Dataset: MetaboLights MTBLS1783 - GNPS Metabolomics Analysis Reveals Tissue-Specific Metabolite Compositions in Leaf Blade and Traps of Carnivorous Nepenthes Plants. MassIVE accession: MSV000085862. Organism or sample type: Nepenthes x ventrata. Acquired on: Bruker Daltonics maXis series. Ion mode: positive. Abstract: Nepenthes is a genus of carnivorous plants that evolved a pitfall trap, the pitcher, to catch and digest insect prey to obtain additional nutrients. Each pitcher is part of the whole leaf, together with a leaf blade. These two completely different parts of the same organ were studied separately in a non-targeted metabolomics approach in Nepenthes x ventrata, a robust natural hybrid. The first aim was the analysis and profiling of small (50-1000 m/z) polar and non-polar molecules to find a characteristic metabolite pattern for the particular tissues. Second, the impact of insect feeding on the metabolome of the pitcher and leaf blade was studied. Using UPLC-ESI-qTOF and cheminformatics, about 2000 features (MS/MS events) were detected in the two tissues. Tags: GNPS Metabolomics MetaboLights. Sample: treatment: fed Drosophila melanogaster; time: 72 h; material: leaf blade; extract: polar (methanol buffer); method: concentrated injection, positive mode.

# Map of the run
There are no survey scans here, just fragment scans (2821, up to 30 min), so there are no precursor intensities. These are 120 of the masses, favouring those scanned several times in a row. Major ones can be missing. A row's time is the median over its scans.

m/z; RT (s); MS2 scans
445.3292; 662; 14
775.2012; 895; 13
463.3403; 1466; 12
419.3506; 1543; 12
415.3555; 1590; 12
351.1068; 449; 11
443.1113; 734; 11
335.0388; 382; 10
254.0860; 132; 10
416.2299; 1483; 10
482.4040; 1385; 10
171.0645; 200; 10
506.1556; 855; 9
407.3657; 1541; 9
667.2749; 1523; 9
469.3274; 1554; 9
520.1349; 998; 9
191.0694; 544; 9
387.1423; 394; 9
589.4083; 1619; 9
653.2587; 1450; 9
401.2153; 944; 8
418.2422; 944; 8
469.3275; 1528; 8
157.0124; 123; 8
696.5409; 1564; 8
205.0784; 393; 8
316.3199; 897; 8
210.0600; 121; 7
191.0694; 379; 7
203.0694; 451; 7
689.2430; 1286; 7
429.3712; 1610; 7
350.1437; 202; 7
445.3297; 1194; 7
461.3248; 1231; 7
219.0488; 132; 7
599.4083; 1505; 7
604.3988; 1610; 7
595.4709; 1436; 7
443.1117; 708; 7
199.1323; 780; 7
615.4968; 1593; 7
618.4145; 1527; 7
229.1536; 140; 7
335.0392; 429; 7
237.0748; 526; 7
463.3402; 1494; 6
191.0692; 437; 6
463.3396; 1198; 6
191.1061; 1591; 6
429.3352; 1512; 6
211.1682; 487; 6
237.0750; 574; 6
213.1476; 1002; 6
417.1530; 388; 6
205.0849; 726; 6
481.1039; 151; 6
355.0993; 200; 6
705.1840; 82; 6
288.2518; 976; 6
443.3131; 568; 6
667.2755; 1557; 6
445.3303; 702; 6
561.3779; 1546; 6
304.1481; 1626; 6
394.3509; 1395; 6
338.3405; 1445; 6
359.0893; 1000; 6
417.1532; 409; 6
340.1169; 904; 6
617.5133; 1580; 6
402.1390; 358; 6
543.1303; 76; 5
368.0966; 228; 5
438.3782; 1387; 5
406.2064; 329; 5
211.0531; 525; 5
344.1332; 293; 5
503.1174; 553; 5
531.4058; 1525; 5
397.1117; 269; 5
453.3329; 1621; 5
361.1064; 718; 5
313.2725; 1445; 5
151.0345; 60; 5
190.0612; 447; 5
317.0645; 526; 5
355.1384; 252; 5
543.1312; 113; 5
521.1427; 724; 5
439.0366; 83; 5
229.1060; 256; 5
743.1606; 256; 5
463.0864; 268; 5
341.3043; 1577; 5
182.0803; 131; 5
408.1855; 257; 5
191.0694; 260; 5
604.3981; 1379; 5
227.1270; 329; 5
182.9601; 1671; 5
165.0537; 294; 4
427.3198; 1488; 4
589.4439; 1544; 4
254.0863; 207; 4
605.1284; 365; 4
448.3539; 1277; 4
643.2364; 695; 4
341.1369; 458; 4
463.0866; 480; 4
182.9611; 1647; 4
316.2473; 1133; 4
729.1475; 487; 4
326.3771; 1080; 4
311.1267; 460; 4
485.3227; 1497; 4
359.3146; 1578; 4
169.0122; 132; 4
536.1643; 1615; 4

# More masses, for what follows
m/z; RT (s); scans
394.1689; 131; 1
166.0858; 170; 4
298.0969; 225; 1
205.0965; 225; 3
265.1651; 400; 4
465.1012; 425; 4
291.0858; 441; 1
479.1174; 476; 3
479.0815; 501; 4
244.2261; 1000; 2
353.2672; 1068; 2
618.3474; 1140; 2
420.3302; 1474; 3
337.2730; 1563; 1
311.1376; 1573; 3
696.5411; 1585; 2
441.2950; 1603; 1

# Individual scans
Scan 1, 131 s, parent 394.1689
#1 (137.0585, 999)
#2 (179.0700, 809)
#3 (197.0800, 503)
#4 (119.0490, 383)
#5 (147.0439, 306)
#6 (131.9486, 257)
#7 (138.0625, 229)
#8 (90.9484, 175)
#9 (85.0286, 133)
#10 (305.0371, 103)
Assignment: Tentatively loganic acid, CC1C(O)CC2C(C(=O)O)=COC(OC3OC(CO)C(O)C(O)C3O)C21 or a related isomer (C16H24O10, [M+NH4]+). Confidence 0.57.
Assigned peaks: 85.0286: C4H5O2+; 119.0490: C8H7O+; 137.0585: C8H9O2+; 147.0439: C9H7O2+; 179.0700: C10H11O3+; 197.0800: C10H13O4+ (loss of C6H15NO6)

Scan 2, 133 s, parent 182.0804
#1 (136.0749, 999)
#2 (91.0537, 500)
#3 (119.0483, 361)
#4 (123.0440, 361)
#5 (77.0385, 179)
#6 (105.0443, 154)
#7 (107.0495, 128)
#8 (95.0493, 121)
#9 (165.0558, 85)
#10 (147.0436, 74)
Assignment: [M+H]+ of Tyrosine (C9H11NO3); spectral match. C(c1ccc(O)cc1)C(N)C(=O)O. Belongs to Organic acids and derivatives > Carboxylic acids and derivatives.
Assigned peaks: 77.0385: C6H5+ phenyl; 91.0537: C7H7+ benzyl/tropylium; 95.0493: C6H7O+ (piece *c1ccc(O)cc1); 107.0495: C7H7O+ hydroxybenzyl; 119.0483: C8H7O+ (loss of CH5NO2); 123.0440: C7H7O2+ (loss of C2H5NO); 136.0749: C8H10NO+ tyrosine immonium; 147.0436: C9H7O2+ (loss of H2O + NH3)

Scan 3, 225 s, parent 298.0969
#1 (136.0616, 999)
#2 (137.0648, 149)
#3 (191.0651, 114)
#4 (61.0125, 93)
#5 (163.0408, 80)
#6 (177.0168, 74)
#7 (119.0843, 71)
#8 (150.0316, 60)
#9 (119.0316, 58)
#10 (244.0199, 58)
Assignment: Tentatively 5'-methylthioadenosine, CSCC1OC(n2cnc3c(N)ncnc32)C(O)C1O or a related isomer (C11H15N5O3S, [M+H]+). Confidence 0.52.
Assigned peaks: 136.0616: C5H6N5+ (loss of C6H10O3S)

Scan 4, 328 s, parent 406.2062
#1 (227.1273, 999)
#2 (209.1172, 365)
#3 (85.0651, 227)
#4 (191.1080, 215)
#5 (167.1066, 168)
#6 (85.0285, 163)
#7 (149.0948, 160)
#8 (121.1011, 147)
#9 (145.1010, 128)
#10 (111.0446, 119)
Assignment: Formula C18H28O9, ion [M+NH4]+. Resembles 12:4+3O fatty acyl hexoside (O=C(O)CC1CCC(=O)C1CC=CCCOC1OC(CO)C(O)C(O)C1O) but not peak for peak; possibly an isomer. Class: Lipids and lipid-like molecules > Fatty Acyls.
Assigned peaks: 85.0285: C4H5O2+; 85.0651: C5H9O+; 111.0446: C6H7O2+; 121.1011: C9H13+; 145.1010: C11H13+; 149.0948: C10H13O+; 167.1066: C10H15O2+; 209.1172: C12H17O3+ (loss of C6H15NO6); 227.1273: C12H19O4+ (loss of C6H13NO5)

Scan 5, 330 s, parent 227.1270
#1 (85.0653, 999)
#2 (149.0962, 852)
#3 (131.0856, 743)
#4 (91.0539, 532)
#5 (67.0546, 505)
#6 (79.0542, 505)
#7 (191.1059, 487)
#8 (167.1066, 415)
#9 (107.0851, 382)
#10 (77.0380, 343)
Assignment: [M+H]+ of C12H18O4. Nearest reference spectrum 12-hydroxyjasmonic acid, O=C(O)CC1CCC(=O)C1CC=CCCO; the fit is partial, so an isomer is as likely. (Lipids and lipid-like molecules / Fatty Acyls).
Assigned peaks: 77.0380: C6H5+ (loss of C6H14O4); 79.0542: C6H7+ (loss of C6H12O4); 85.0653: C5H9O+ (loss of C7H10O3); 91.0539: C7H7+ (loss of C5H12O4); 107.0851: C8H11+ (loss of C4H8O4); 131.0856: C10H11+; 149.0962: C10H13O+ (loss of C2H6O3); 167.1066: C10H15O2+ (loss of C2H4O2); 191.1059: C12H15O2+ (loss of 2 H2O)

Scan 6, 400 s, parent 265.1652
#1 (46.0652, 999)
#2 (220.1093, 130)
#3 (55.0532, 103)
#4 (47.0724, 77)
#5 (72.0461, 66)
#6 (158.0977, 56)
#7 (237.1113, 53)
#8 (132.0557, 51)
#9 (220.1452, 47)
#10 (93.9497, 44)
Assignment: Likely 3,3'-(4-Methylbenzene-1,3-diyl)bis(1,1-dimethylurea), Cc1ccc(NC(=O)N(C)C)cc1NC(=O)N(C)C (C13H20N4O2, [M+H]+). This scan alone may not settle the call. Confidence 0.78.
Possible structures for C13H20N4O2 [M+H]+ (probability): 3,3'-(4-Methylbenzene-1,3-diyl)bis(1,1-dimethylurea), Cc1ccc(NC(=O)N(C)C)cc1NC(=O)N(C)C (78%); other (22%)
Assigned peaks: 46.0652: C2H8N+; 55.0532: C4H7+; 132.0557: C7H6N3+ (loss of C6H15NO2)

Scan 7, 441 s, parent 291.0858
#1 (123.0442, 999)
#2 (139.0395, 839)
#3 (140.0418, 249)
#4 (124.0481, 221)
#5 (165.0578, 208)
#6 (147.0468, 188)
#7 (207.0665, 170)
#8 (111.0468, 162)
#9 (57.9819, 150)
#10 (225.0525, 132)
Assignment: Tentatively epicatechin, Oc1cc(O)c2c(c1)OC(c1ccc(O)c(O)c1)C(O)C2 or a related isomer (C15H14O6, [M+H]+).

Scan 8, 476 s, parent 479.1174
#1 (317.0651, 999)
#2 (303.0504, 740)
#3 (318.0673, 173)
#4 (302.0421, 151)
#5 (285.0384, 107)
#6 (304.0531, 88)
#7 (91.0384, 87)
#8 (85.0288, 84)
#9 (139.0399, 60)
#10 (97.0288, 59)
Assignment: Tentative: Isorhamnetin-3-O-glucoside (C22H22O12, [M+H]+), COc1cc(-c2oc3cc(O)cc(O)c3c(=O)c2OC2OC(CO)C(O)C(O)C2O)ccc1O, or a close isomer. (Phenylpropanoids and polyketides > Flavonoids).
Assigned peaks: 85.0288: C4H5O2+; 91.0384: C3H7O3+; 97.0288: C5H5O2+; 285.0384: C15H9O6+ (loss of C7H14O6); 302.0421: C15H10O7+•; 303.0504: C15H11O7+ (loss of C7H12O5); 317.0651: C16H13O7+ (loss of C6H10O5)

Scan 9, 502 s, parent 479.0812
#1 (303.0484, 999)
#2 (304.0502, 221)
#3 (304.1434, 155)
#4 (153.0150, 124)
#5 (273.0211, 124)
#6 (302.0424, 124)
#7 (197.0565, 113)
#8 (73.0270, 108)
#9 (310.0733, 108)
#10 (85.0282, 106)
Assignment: Likely Quercetin-3-O-glucuronide, O=C(O)C1OC(Oc2c(-c3ccc(O)c(O)c3)oc3cc(O)cc(O)c3c2=O)C(O)C(O)C1O or a close isomer (C21H18O13, [M+H]+). Confidence 0.90. Likely class: Flavonoids.
Possible structures for C21H18O13 [M+H]+ (probability): Quercetin-3-O-glucuronide, O=C(O)C1OC(Oc2c(-c3ccc(O)c(O)c3)oc3cc(O)cc(O)c3c2=O)C(O)C(O)C1O (25%); other (75%)
Assigned peaks: 85.0282: C4H5O2+; 302.0424: C15H10O7+•; 303.0484: C15H11O7+ (loss of C6H8O6)

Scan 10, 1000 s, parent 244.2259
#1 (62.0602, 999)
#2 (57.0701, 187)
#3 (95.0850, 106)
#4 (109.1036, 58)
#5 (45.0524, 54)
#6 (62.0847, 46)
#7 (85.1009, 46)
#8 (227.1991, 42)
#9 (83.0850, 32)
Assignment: Lipid: NAE 12:0 (C14H29NO2, [M+H]+).
Assigned peaks: 57.0701: C4H9+ (loss of C10H21NO2); 62.0602: C2H8NO+ (loss of C12H22O); 85.1009: C6H13+ (loss of C8H17NO2); 95.0850: C7H11+; 227.1991: C14H27O2+ (loss of NH3)

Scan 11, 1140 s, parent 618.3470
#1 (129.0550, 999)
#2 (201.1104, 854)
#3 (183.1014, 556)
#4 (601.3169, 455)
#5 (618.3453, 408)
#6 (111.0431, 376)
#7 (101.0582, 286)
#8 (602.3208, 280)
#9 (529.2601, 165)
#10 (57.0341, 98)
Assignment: Likely (AA-BD)3 cyclic, O=C1CCCCC(=O)OCCCCOC(=O)CCCCC(=O)OCCCCOC(=O)CCCCC(=O)OCCCCO1 (C30H48O12, [M+NH4]+). Confidence 0.76. Likely class: Carboxylic acids and derivatives. This scan alone may not settle the call.
Possible structures for C30H48O12 [M+NH4]+ (probability): (AA-BD)3 cyclic, O=C1CCCCC(=O)OCCCCOC(=O)CCCCC(=O)OCCCCOC(=O)CCCCC(=O)OCCCCO1 (76%); other (24%)
Assigned peaks: 57.0341: C3H5O+; 111.0431: C6H7O2+; 129.0550: C6H9O3+; 183.1014: C10H15O3+; 529.2601: C26H41O11+ (loss of C4H11NO); 601.3169: C30H49O12+ (loss of NH3); 618.3453: C30H52NO12+ (precursor)

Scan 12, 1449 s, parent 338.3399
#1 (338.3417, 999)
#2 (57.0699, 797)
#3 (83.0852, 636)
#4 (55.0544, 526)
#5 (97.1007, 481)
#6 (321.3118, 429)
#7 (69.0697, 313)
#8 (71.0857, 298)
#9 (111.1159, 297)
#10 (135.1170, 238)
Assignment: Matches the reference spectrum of FA 22:1 amide: C22H43NO, ion [M+H]+. Belongs to fatty acid amide.
Assigned peaks: 55.0544: C4H7+; 57.0699: C4H9+; 69.0697: C5H9+; 71.0857: C5H11+; 83.0852: C6H11+; 97.1007: C7H13+; 111.1159: C8H15+; 135.1170: C10H15+; 338.3417: C22H44NO+ (precursor)

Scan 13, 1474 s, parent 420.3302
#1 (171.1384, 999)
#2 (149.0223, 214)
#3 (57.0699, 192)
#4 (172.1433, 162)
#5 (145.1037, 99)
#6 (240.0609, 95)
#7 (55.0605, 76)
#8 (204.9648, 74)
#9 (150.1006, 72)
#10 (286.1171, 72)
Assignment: Tentatively Triethylene glycol bis(2-ethylhexanoate), CCCCC(CC)C(=O)OCCOCCOCCOC(=O)C(CC)CCCC or a related isomer (C22H42O6, [M+NH4]+). Confidence 0.58.
Possible structures for C22H42O6 [M+NH4]+ (probability): Triethylene glycol bis(2-ethylhexanoate), CCCCC(CC)C(=O)OCCOCCOCCOC(=O)C(CC)CCCC (21%); Span 40, CCCCCCCCCCCCCCCC(=O)OCC(O)C1OCC(O)C1O (8%); other (71%)
Assigned peaks: 57.0699: C4H9+; 171.1384: C10H19O2+

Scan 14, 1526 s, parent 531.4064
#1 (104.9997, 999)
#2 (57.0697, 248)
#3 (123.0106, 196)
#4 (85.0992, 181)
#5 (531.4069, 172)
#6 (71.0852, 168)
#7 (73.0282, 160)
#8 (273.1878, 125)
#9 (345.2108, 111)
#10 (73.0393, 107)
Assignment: Level 3: C30H58O5S | [M+H]+ | CCCCCCCCCCCCOC(=O)CCSCCC(=O)OCCCCCCC(O)CCCCC or isomer Chain, branch and double-bond positions are not determined. Compound class: Organic acids and derivatives > Carboxylic acids and derivatives.
Assigned peaks: 71.0852: C5H11+; 73.0282: C3H5O2+; 104.9997: C3H5O2S+; 123.0106: C3H7O3S+; 273.1878: C15H29O2S+; 531.4069: C30H59O5S+ (precursor)

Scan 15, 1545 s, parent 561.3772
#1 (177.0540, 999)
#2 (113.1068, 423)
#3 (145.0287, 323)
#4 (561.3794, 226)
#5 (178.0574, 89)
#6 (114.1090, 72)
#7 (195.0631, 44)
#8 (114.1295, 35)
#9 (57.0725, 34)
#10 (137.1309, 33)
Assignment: Likely COc1cc(C=CC(=O)OCC2COC(=O)CCCCCCCCCCCCCCCCCCCO2)ccc1O (C33H52O7, [M+H]+). Confidence 0.72.
Possible structures for C33H52O7 [M+H]+ (probability): COc1cc(C=CC(=O)OCC2COC(=O)CCCCCCCCCCCCCCCCCCCO2)ccc1O (72%); other (28%)
Assigned peaks: 145.0287: C9H5O2+; 177.0540: C10H9O3+ feruloyl acylium; 561.3794: C33H53O7+ (precursor)

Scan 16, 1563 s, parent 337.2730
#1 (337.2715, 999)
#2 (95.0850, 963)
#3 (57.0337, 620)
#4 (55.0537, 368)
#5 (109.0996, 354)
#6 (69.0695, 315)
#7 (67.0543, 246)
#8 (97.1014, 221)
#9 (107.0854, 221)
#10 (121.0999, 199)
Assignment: Tentatively the lipid MG 18:2 (C21H38O4, [M+H-H2O]+). Confidence 0.57.
Assigned peaks: 55.0537: C4H7+; 57.0337: C3H5O+; 67.0543: C5H7+; 69.0695: C5H9+; 95.0850: C7H11+; 97.1014: C7H13+; 107.0854: C8H11+; 121.0999: C9H13+; 337.2715: C21H37O3+ (precursor)

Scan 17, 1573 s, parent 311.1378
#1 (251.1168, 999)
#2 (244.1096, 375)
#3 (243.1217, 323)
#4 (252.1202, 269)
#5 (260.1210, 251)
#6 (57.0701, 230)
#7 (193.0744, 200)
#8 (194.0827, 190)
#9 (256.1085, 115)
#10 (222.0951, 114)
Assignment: Tentatively Orantinib, Cc1[nH]c(C=C2C(O)=Nc3ccccc32)c(C)c1CCC(=O)O or a related isomer (C18H18N2O3, [M+H]+). Confidence 0.60.
Possible structures for C18H18N2O3 [M+H]+ (probability): Orantinib, Cc1[nH]c(C=C2C(O)=Nc3ccccc32)c(C)c1CCC(=O)O (47%); other (53%)
Assigned peaks: 57.0701: C4H9+; 193.0744: C13H9N2+ (loss of C5H10O3); 194.0827: C13H10N2+•; 244.1096: C15H16O3+•; 251.1168: C16H15N2O+ (loss of C2H4O2); 256.1085: C16H16O3+•

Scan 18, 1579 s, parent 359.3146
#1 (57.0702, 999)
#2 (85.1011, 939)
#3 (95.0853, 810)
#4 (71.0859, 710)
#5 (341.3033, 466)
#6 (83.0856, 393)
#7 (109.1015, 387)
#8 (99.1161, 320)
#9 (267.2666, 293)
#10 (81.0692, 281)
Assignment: C21H42O4, [M+H]+: MG 18:0 or an isomer (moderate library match). Belongs to monoacylglycerol.
Assigned peaks: 57.0702: C4H9+; 71.0859: C5H11+; 81.0692: C6H9+; 83.0856: C6H11+; 85.1011: C6H13+; 95.0853: C7H11+; 99.1161: C7H15+; 109.1015: C8H13+; 267.2666: C18H35O+ (loss of C3H8O3); 341.3033: C21H41O3+ (loss of H2O)

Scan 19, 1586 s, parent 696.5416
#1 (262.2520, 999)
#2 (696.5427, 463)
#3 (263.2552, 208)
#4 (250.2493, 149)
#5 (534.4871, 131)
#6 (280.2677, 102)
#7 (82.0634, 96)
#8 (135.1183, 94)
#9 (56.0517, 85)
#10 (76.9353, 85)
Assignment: Probably HexCer 34:3;O2, C40H73NO8, as [M+H]+. This scan alone may not settle the call. Confidence 0.84.
Assigned peaks: 262.2520: C18H32N+; 534.4871: C34H64NO3+ (loss of C6H10O5); 696.5427: C40H74NO8+ (precursor)

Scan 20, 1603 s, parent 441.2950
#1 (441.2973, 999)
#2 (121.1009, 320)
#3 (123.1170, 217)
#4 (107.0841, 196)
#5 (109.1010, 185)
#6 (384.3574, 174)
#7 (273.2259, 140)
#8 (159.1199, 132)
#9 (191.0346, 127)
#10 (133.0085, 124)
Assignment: Tentatively Maxacalcitol, C=C1C(=CC=C2CCCC3(C)C2CCC3C(C)OCCC(C)(C)O)CC(O)CC1O (C26H42O4, [M+Na]+).

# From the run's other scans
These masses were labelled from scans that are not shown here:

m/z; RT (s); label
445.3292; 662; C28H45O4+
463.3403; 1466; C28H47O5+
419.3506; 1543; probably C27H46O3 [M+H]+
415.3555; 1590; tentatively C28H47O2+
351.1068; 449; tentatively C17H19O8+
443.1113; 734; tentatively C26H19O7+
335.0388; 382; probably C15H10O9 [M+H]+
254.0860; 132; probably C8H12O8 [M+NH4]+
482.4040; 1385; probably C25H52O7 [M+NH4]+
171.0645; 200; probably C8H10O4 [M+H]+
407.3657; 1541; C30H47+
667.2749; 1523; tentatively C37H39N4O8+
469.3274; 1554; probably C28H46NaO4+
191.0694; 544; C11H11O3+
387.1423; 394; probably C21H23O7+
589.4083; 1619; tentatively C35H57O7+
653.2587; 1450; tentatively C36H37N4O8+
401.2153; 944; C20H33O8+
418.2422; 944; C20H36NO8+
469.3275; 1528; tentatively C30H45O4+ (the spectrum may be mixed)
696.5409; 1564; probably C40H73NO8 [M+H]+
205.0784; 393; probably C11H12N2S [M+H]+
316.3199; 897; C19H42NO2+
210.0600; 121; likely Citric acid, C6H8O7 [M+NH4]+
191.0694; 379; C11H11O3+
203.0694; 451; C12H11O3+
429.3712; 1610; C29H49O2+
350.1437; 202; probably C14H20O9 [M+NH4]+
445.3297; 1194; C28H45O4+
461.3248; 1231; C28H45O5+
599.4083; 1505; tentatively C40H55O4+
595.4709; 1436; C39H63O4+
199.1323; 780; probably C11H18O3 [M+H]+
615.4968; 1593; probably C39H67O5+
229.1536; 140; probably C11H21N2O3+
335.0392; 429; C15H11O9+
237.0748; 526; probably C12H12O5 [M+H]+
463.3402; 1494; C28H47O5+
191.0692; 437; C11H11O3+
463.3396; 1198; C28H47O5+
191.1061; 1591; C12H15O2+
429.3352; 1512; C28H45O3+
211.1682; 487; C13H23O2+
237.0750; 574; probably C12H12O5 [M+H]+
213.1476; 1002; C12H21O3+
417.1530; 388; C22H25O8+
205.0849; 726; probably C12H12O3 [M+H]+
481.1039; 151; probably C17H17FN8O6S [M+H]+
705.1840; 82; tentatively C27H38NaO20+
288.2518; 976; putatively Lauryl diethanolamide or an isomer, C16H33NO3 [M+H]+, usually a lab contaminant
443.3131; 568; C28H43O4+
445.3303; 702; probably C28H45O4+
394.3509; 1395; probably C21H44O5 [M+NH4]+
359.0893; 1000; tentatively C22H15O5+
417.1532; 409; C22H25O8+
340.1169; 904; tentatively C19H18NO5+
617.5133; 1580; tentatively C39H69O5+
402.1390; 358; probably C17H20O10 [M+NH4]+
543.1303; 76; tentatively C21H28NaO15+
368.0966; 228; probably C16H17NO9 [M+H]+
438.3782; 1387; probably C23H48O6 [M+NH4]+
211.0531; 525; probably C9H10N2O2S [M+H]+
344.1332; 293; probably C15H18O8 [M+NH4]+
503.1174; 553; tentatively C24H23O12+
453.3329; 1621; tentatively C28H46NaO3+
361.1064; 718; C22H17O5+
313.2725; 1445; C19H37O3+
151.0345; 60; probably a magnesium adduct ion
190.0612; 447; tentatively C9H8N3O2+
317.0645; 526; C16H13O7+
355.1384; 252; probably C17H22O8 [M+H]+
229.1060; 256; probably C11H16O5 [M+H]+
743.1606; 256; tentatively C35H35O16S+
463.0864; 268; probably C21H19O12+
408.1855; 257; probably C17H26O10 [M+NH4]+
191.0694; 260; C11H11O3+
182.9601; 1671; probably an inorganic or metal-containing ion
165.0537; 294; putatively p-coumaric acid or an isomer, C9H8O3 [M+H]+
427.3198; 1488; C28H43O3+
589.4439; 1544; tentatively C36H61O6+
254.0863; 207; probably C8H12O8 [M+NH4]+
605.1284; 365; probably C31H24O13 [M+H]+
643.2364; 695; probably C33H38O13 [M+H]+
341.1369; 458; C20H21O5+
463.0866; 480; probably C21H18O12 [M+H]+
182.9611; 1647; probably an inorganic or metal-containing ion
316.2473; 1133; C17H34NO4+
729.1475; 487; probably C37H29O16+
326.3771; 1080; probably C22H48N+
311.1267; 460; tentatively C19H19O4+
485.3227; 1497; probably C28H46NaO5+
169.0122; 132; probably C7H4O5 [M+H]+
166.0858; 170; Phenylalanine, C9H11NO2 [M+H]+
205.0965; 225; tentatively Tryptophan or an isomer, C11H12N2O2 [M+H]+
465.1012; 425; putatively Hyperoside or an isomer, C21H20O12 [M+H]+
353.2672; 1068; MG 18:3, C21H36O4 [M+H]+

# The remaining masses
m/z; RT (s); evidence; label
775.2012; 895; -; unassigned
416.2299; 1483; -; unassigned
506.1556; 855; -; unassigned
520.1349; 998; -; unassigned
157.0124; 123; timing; probably [M+H-2H2O]+ of the molecule that gives 210.0600 (likely Citric acid)
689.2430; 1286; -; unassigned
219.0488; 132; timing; probably [M+H-H2O]+ of the molecule that gives 254.0860 (C8H12O8)
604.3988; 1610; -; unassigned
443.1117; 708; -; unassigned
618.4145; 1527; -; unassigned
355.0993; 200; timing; probably [M+Na]+ of the molecule that gives 350.1437 (C14H20O9)
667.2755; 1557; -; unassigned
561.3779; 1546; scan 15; likely COc1cc(C=CC(=O)OCC2COC(=O)CCCCCCCCCCCCCCCCCCCO2)ccc1O, C33H52O7 [M+H]+
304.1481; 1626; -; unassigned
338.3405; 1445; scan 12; putatively FA 22:1 amide, C22H43NO [M+H]+, usually a lab contaminant
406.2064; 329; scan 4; tentatively 12:4+3O fatty acyl hexoside or an isomer, C18H28O9 [M+NH4]+
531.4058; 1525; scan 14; tentatively CCCCCCCCCCCCOC(=O)CCSCCC(=O)OCCCCCCC(O)CCCCC or an isomer, C30H58O5S [M+H]+, usually a lab contaminant
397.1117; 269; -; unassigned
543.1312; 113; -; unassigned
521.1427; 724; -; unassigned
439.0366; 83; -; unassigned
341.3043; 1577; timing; probably [M+H-H2O]+ of the molecule that gives 359.3146 (tentatively MG 18:0 or an isomer)
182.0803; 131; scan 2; putatively Tyrosine, C9H11NO3 [M+H]+
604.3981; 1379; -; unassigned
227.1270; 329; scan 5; tentatively 12-hydroxyjasmonic acid or an isomer, C12H18O4 [M+H]+
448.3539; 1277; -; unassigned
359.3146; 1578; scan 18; tentatively MG 18:0 or an isomer, C21H42O4 [M+H]+
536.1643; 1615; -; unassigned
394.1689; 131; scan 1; tentatively loganic acid or an isomer, C16H24O10 [M+NH4]+
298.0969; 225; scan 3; tentatively 5'-methylthioadenosine or an isomer, C11H15N5O3S [M+H]+
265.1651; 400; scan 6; likely 3,3'-(4-Methylbenzene-1,3-diyl)bis(1,1-dimethylurea), C13H20N4O2 [M+H]+
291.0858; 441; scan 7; tentatively epicatechin or an isomer, C15H14O6 [M+H]+
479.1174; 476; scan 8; tentatively Isorhamnetin-3-O-glucoside or an isomer, C22H22O12 [M+H]+
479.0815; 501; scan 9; likely Quercetin-3-O-glucuronide or an isomer, C21H18O13 [M+H]+
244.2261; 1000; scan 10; NAE 12:0, C14H29NO2 [M+H]+
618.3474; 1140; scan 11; likely (AA-BD)3 cyclic, C30H48O12 [M+NH4]+, usually a lab contaminant
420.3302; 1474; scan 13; tentatively Triethylene glycol bis(2-ethylhexanoate) or an isomer, C22H42O6 [M+NH4]+, usually a lab contaminant
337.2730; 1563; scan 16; tentatively MG 18:2, C21H38O4 [M+H-H2O]+
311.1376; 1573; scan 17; tentatively Orantinib or an isomer, C18H18N2O3 [M+H]+
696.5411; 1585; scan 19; likely HexCer 34:3;O2, C40H73NO8 [M+H]+
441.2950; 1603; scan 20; tentatively Maxacalcitol, C26H42O4 [M+Na]+

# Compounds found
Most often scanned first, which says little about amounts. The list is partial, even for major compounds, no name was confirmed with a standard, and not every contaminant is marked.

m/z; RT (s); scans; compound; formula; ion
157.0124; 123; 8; likely Citric acid; C6H8O7; probably [M+H-2H2O]+
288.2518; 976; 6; putatively Lauryl diethanolamide or an isomer, usually a lab contaminant; C16H33NO3; [M+H]+
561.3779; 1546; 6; likely COc1cc(C=CC(=O)OCC2COC(=O)CCCCCCCCCCCCCCCCCCCO2)ccc1O; C33H52O7; [M+H]+
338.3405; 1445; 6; putatively FA 22:1 amide, usually a lab contaminant; C22H43NO; [M+H]+
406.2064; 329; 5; tentatively 12:4+3O fatty acyl hexoside or an isomer; C18H28O9; [M+NH4]+
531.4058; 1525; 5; tentatively CCCCCCCCCCCCOC(=O)CCSCCC(=O)OCCCCCCC(O)CCCCC or an isomer, usually a lab contaminant; C30H58O5S; [M+H]+
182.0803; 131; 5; putatively Tyrosine; C9H11NO3; [M+H]+
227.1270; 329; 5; tentatively 12-hydroxyjasmonic acid or an isomer; C12H18O4; [M+H]+
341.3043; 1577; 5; tentatively MG 18:0 or an isomer; C21H42O4; probably [M+H-H2O]+
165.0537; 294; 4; putatively p-coumaric acid or an isomer; C9H8O3; [M+H]+
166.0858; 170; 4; Phenylalanine; C9H11NO2; [M+H]+
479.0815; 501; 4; likely Quercetin-3-O-glucuronide or an isomer; C21H18O13; [M+H]+
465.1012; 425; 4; putatively Hyperoside or an isomer; C21H20O12; [M+H]+
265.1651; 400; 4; likely 3,3'-(4-Methylbenzene-1,3-diyl)bis(1,1-dimethylurea); C13H20N4O2; [M+H]+
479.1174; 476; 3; tentatively Isorhamnetin-3-O-glucoside or an isomer; C22H22O12; [M+H]+
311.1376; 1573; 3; tentatively Orantinib or an isomer; C18H18N2O3; [M+H]+
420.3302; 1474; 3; tentatively Triethylene glycol bis(2-ethylhexanoate) or an isomer, usually a lab contaminant; C22H42O6; [M+NH4]+
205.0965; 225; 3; tentatively Tryptophan or an isomer; C11H12N2O2; [M+H]+
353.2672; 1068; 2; MG 18:3; C21H36O4; [M+H]+
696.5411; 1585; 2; likely HexCer 34:3;O2; C40H73NO8; [M+H]+
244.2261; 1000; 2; NAE 12:0; C14H29NO2; [M+H]+
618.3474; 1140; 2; likely (AA-BD)3 cyclic, usually a lab contaminant; C30H48O12; [M+NH4]+
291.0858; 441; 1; tentatively epicatechin or an isomer; C15H14O6; [M+H]+
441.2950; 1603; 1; tentatively Maxacalcitol; C26H42O4; [M+Na]+
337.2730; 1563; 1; tentatively MG 18:2; C21H38O4; [M+H-H2O]+
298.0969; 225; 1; tentatively 5'-methylthioadenosine or an isomer; C11H15N5O3S; [M+H]+
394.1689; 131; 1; tentatively loganic acid or an isomer; C16H24O10; [M+NH4]+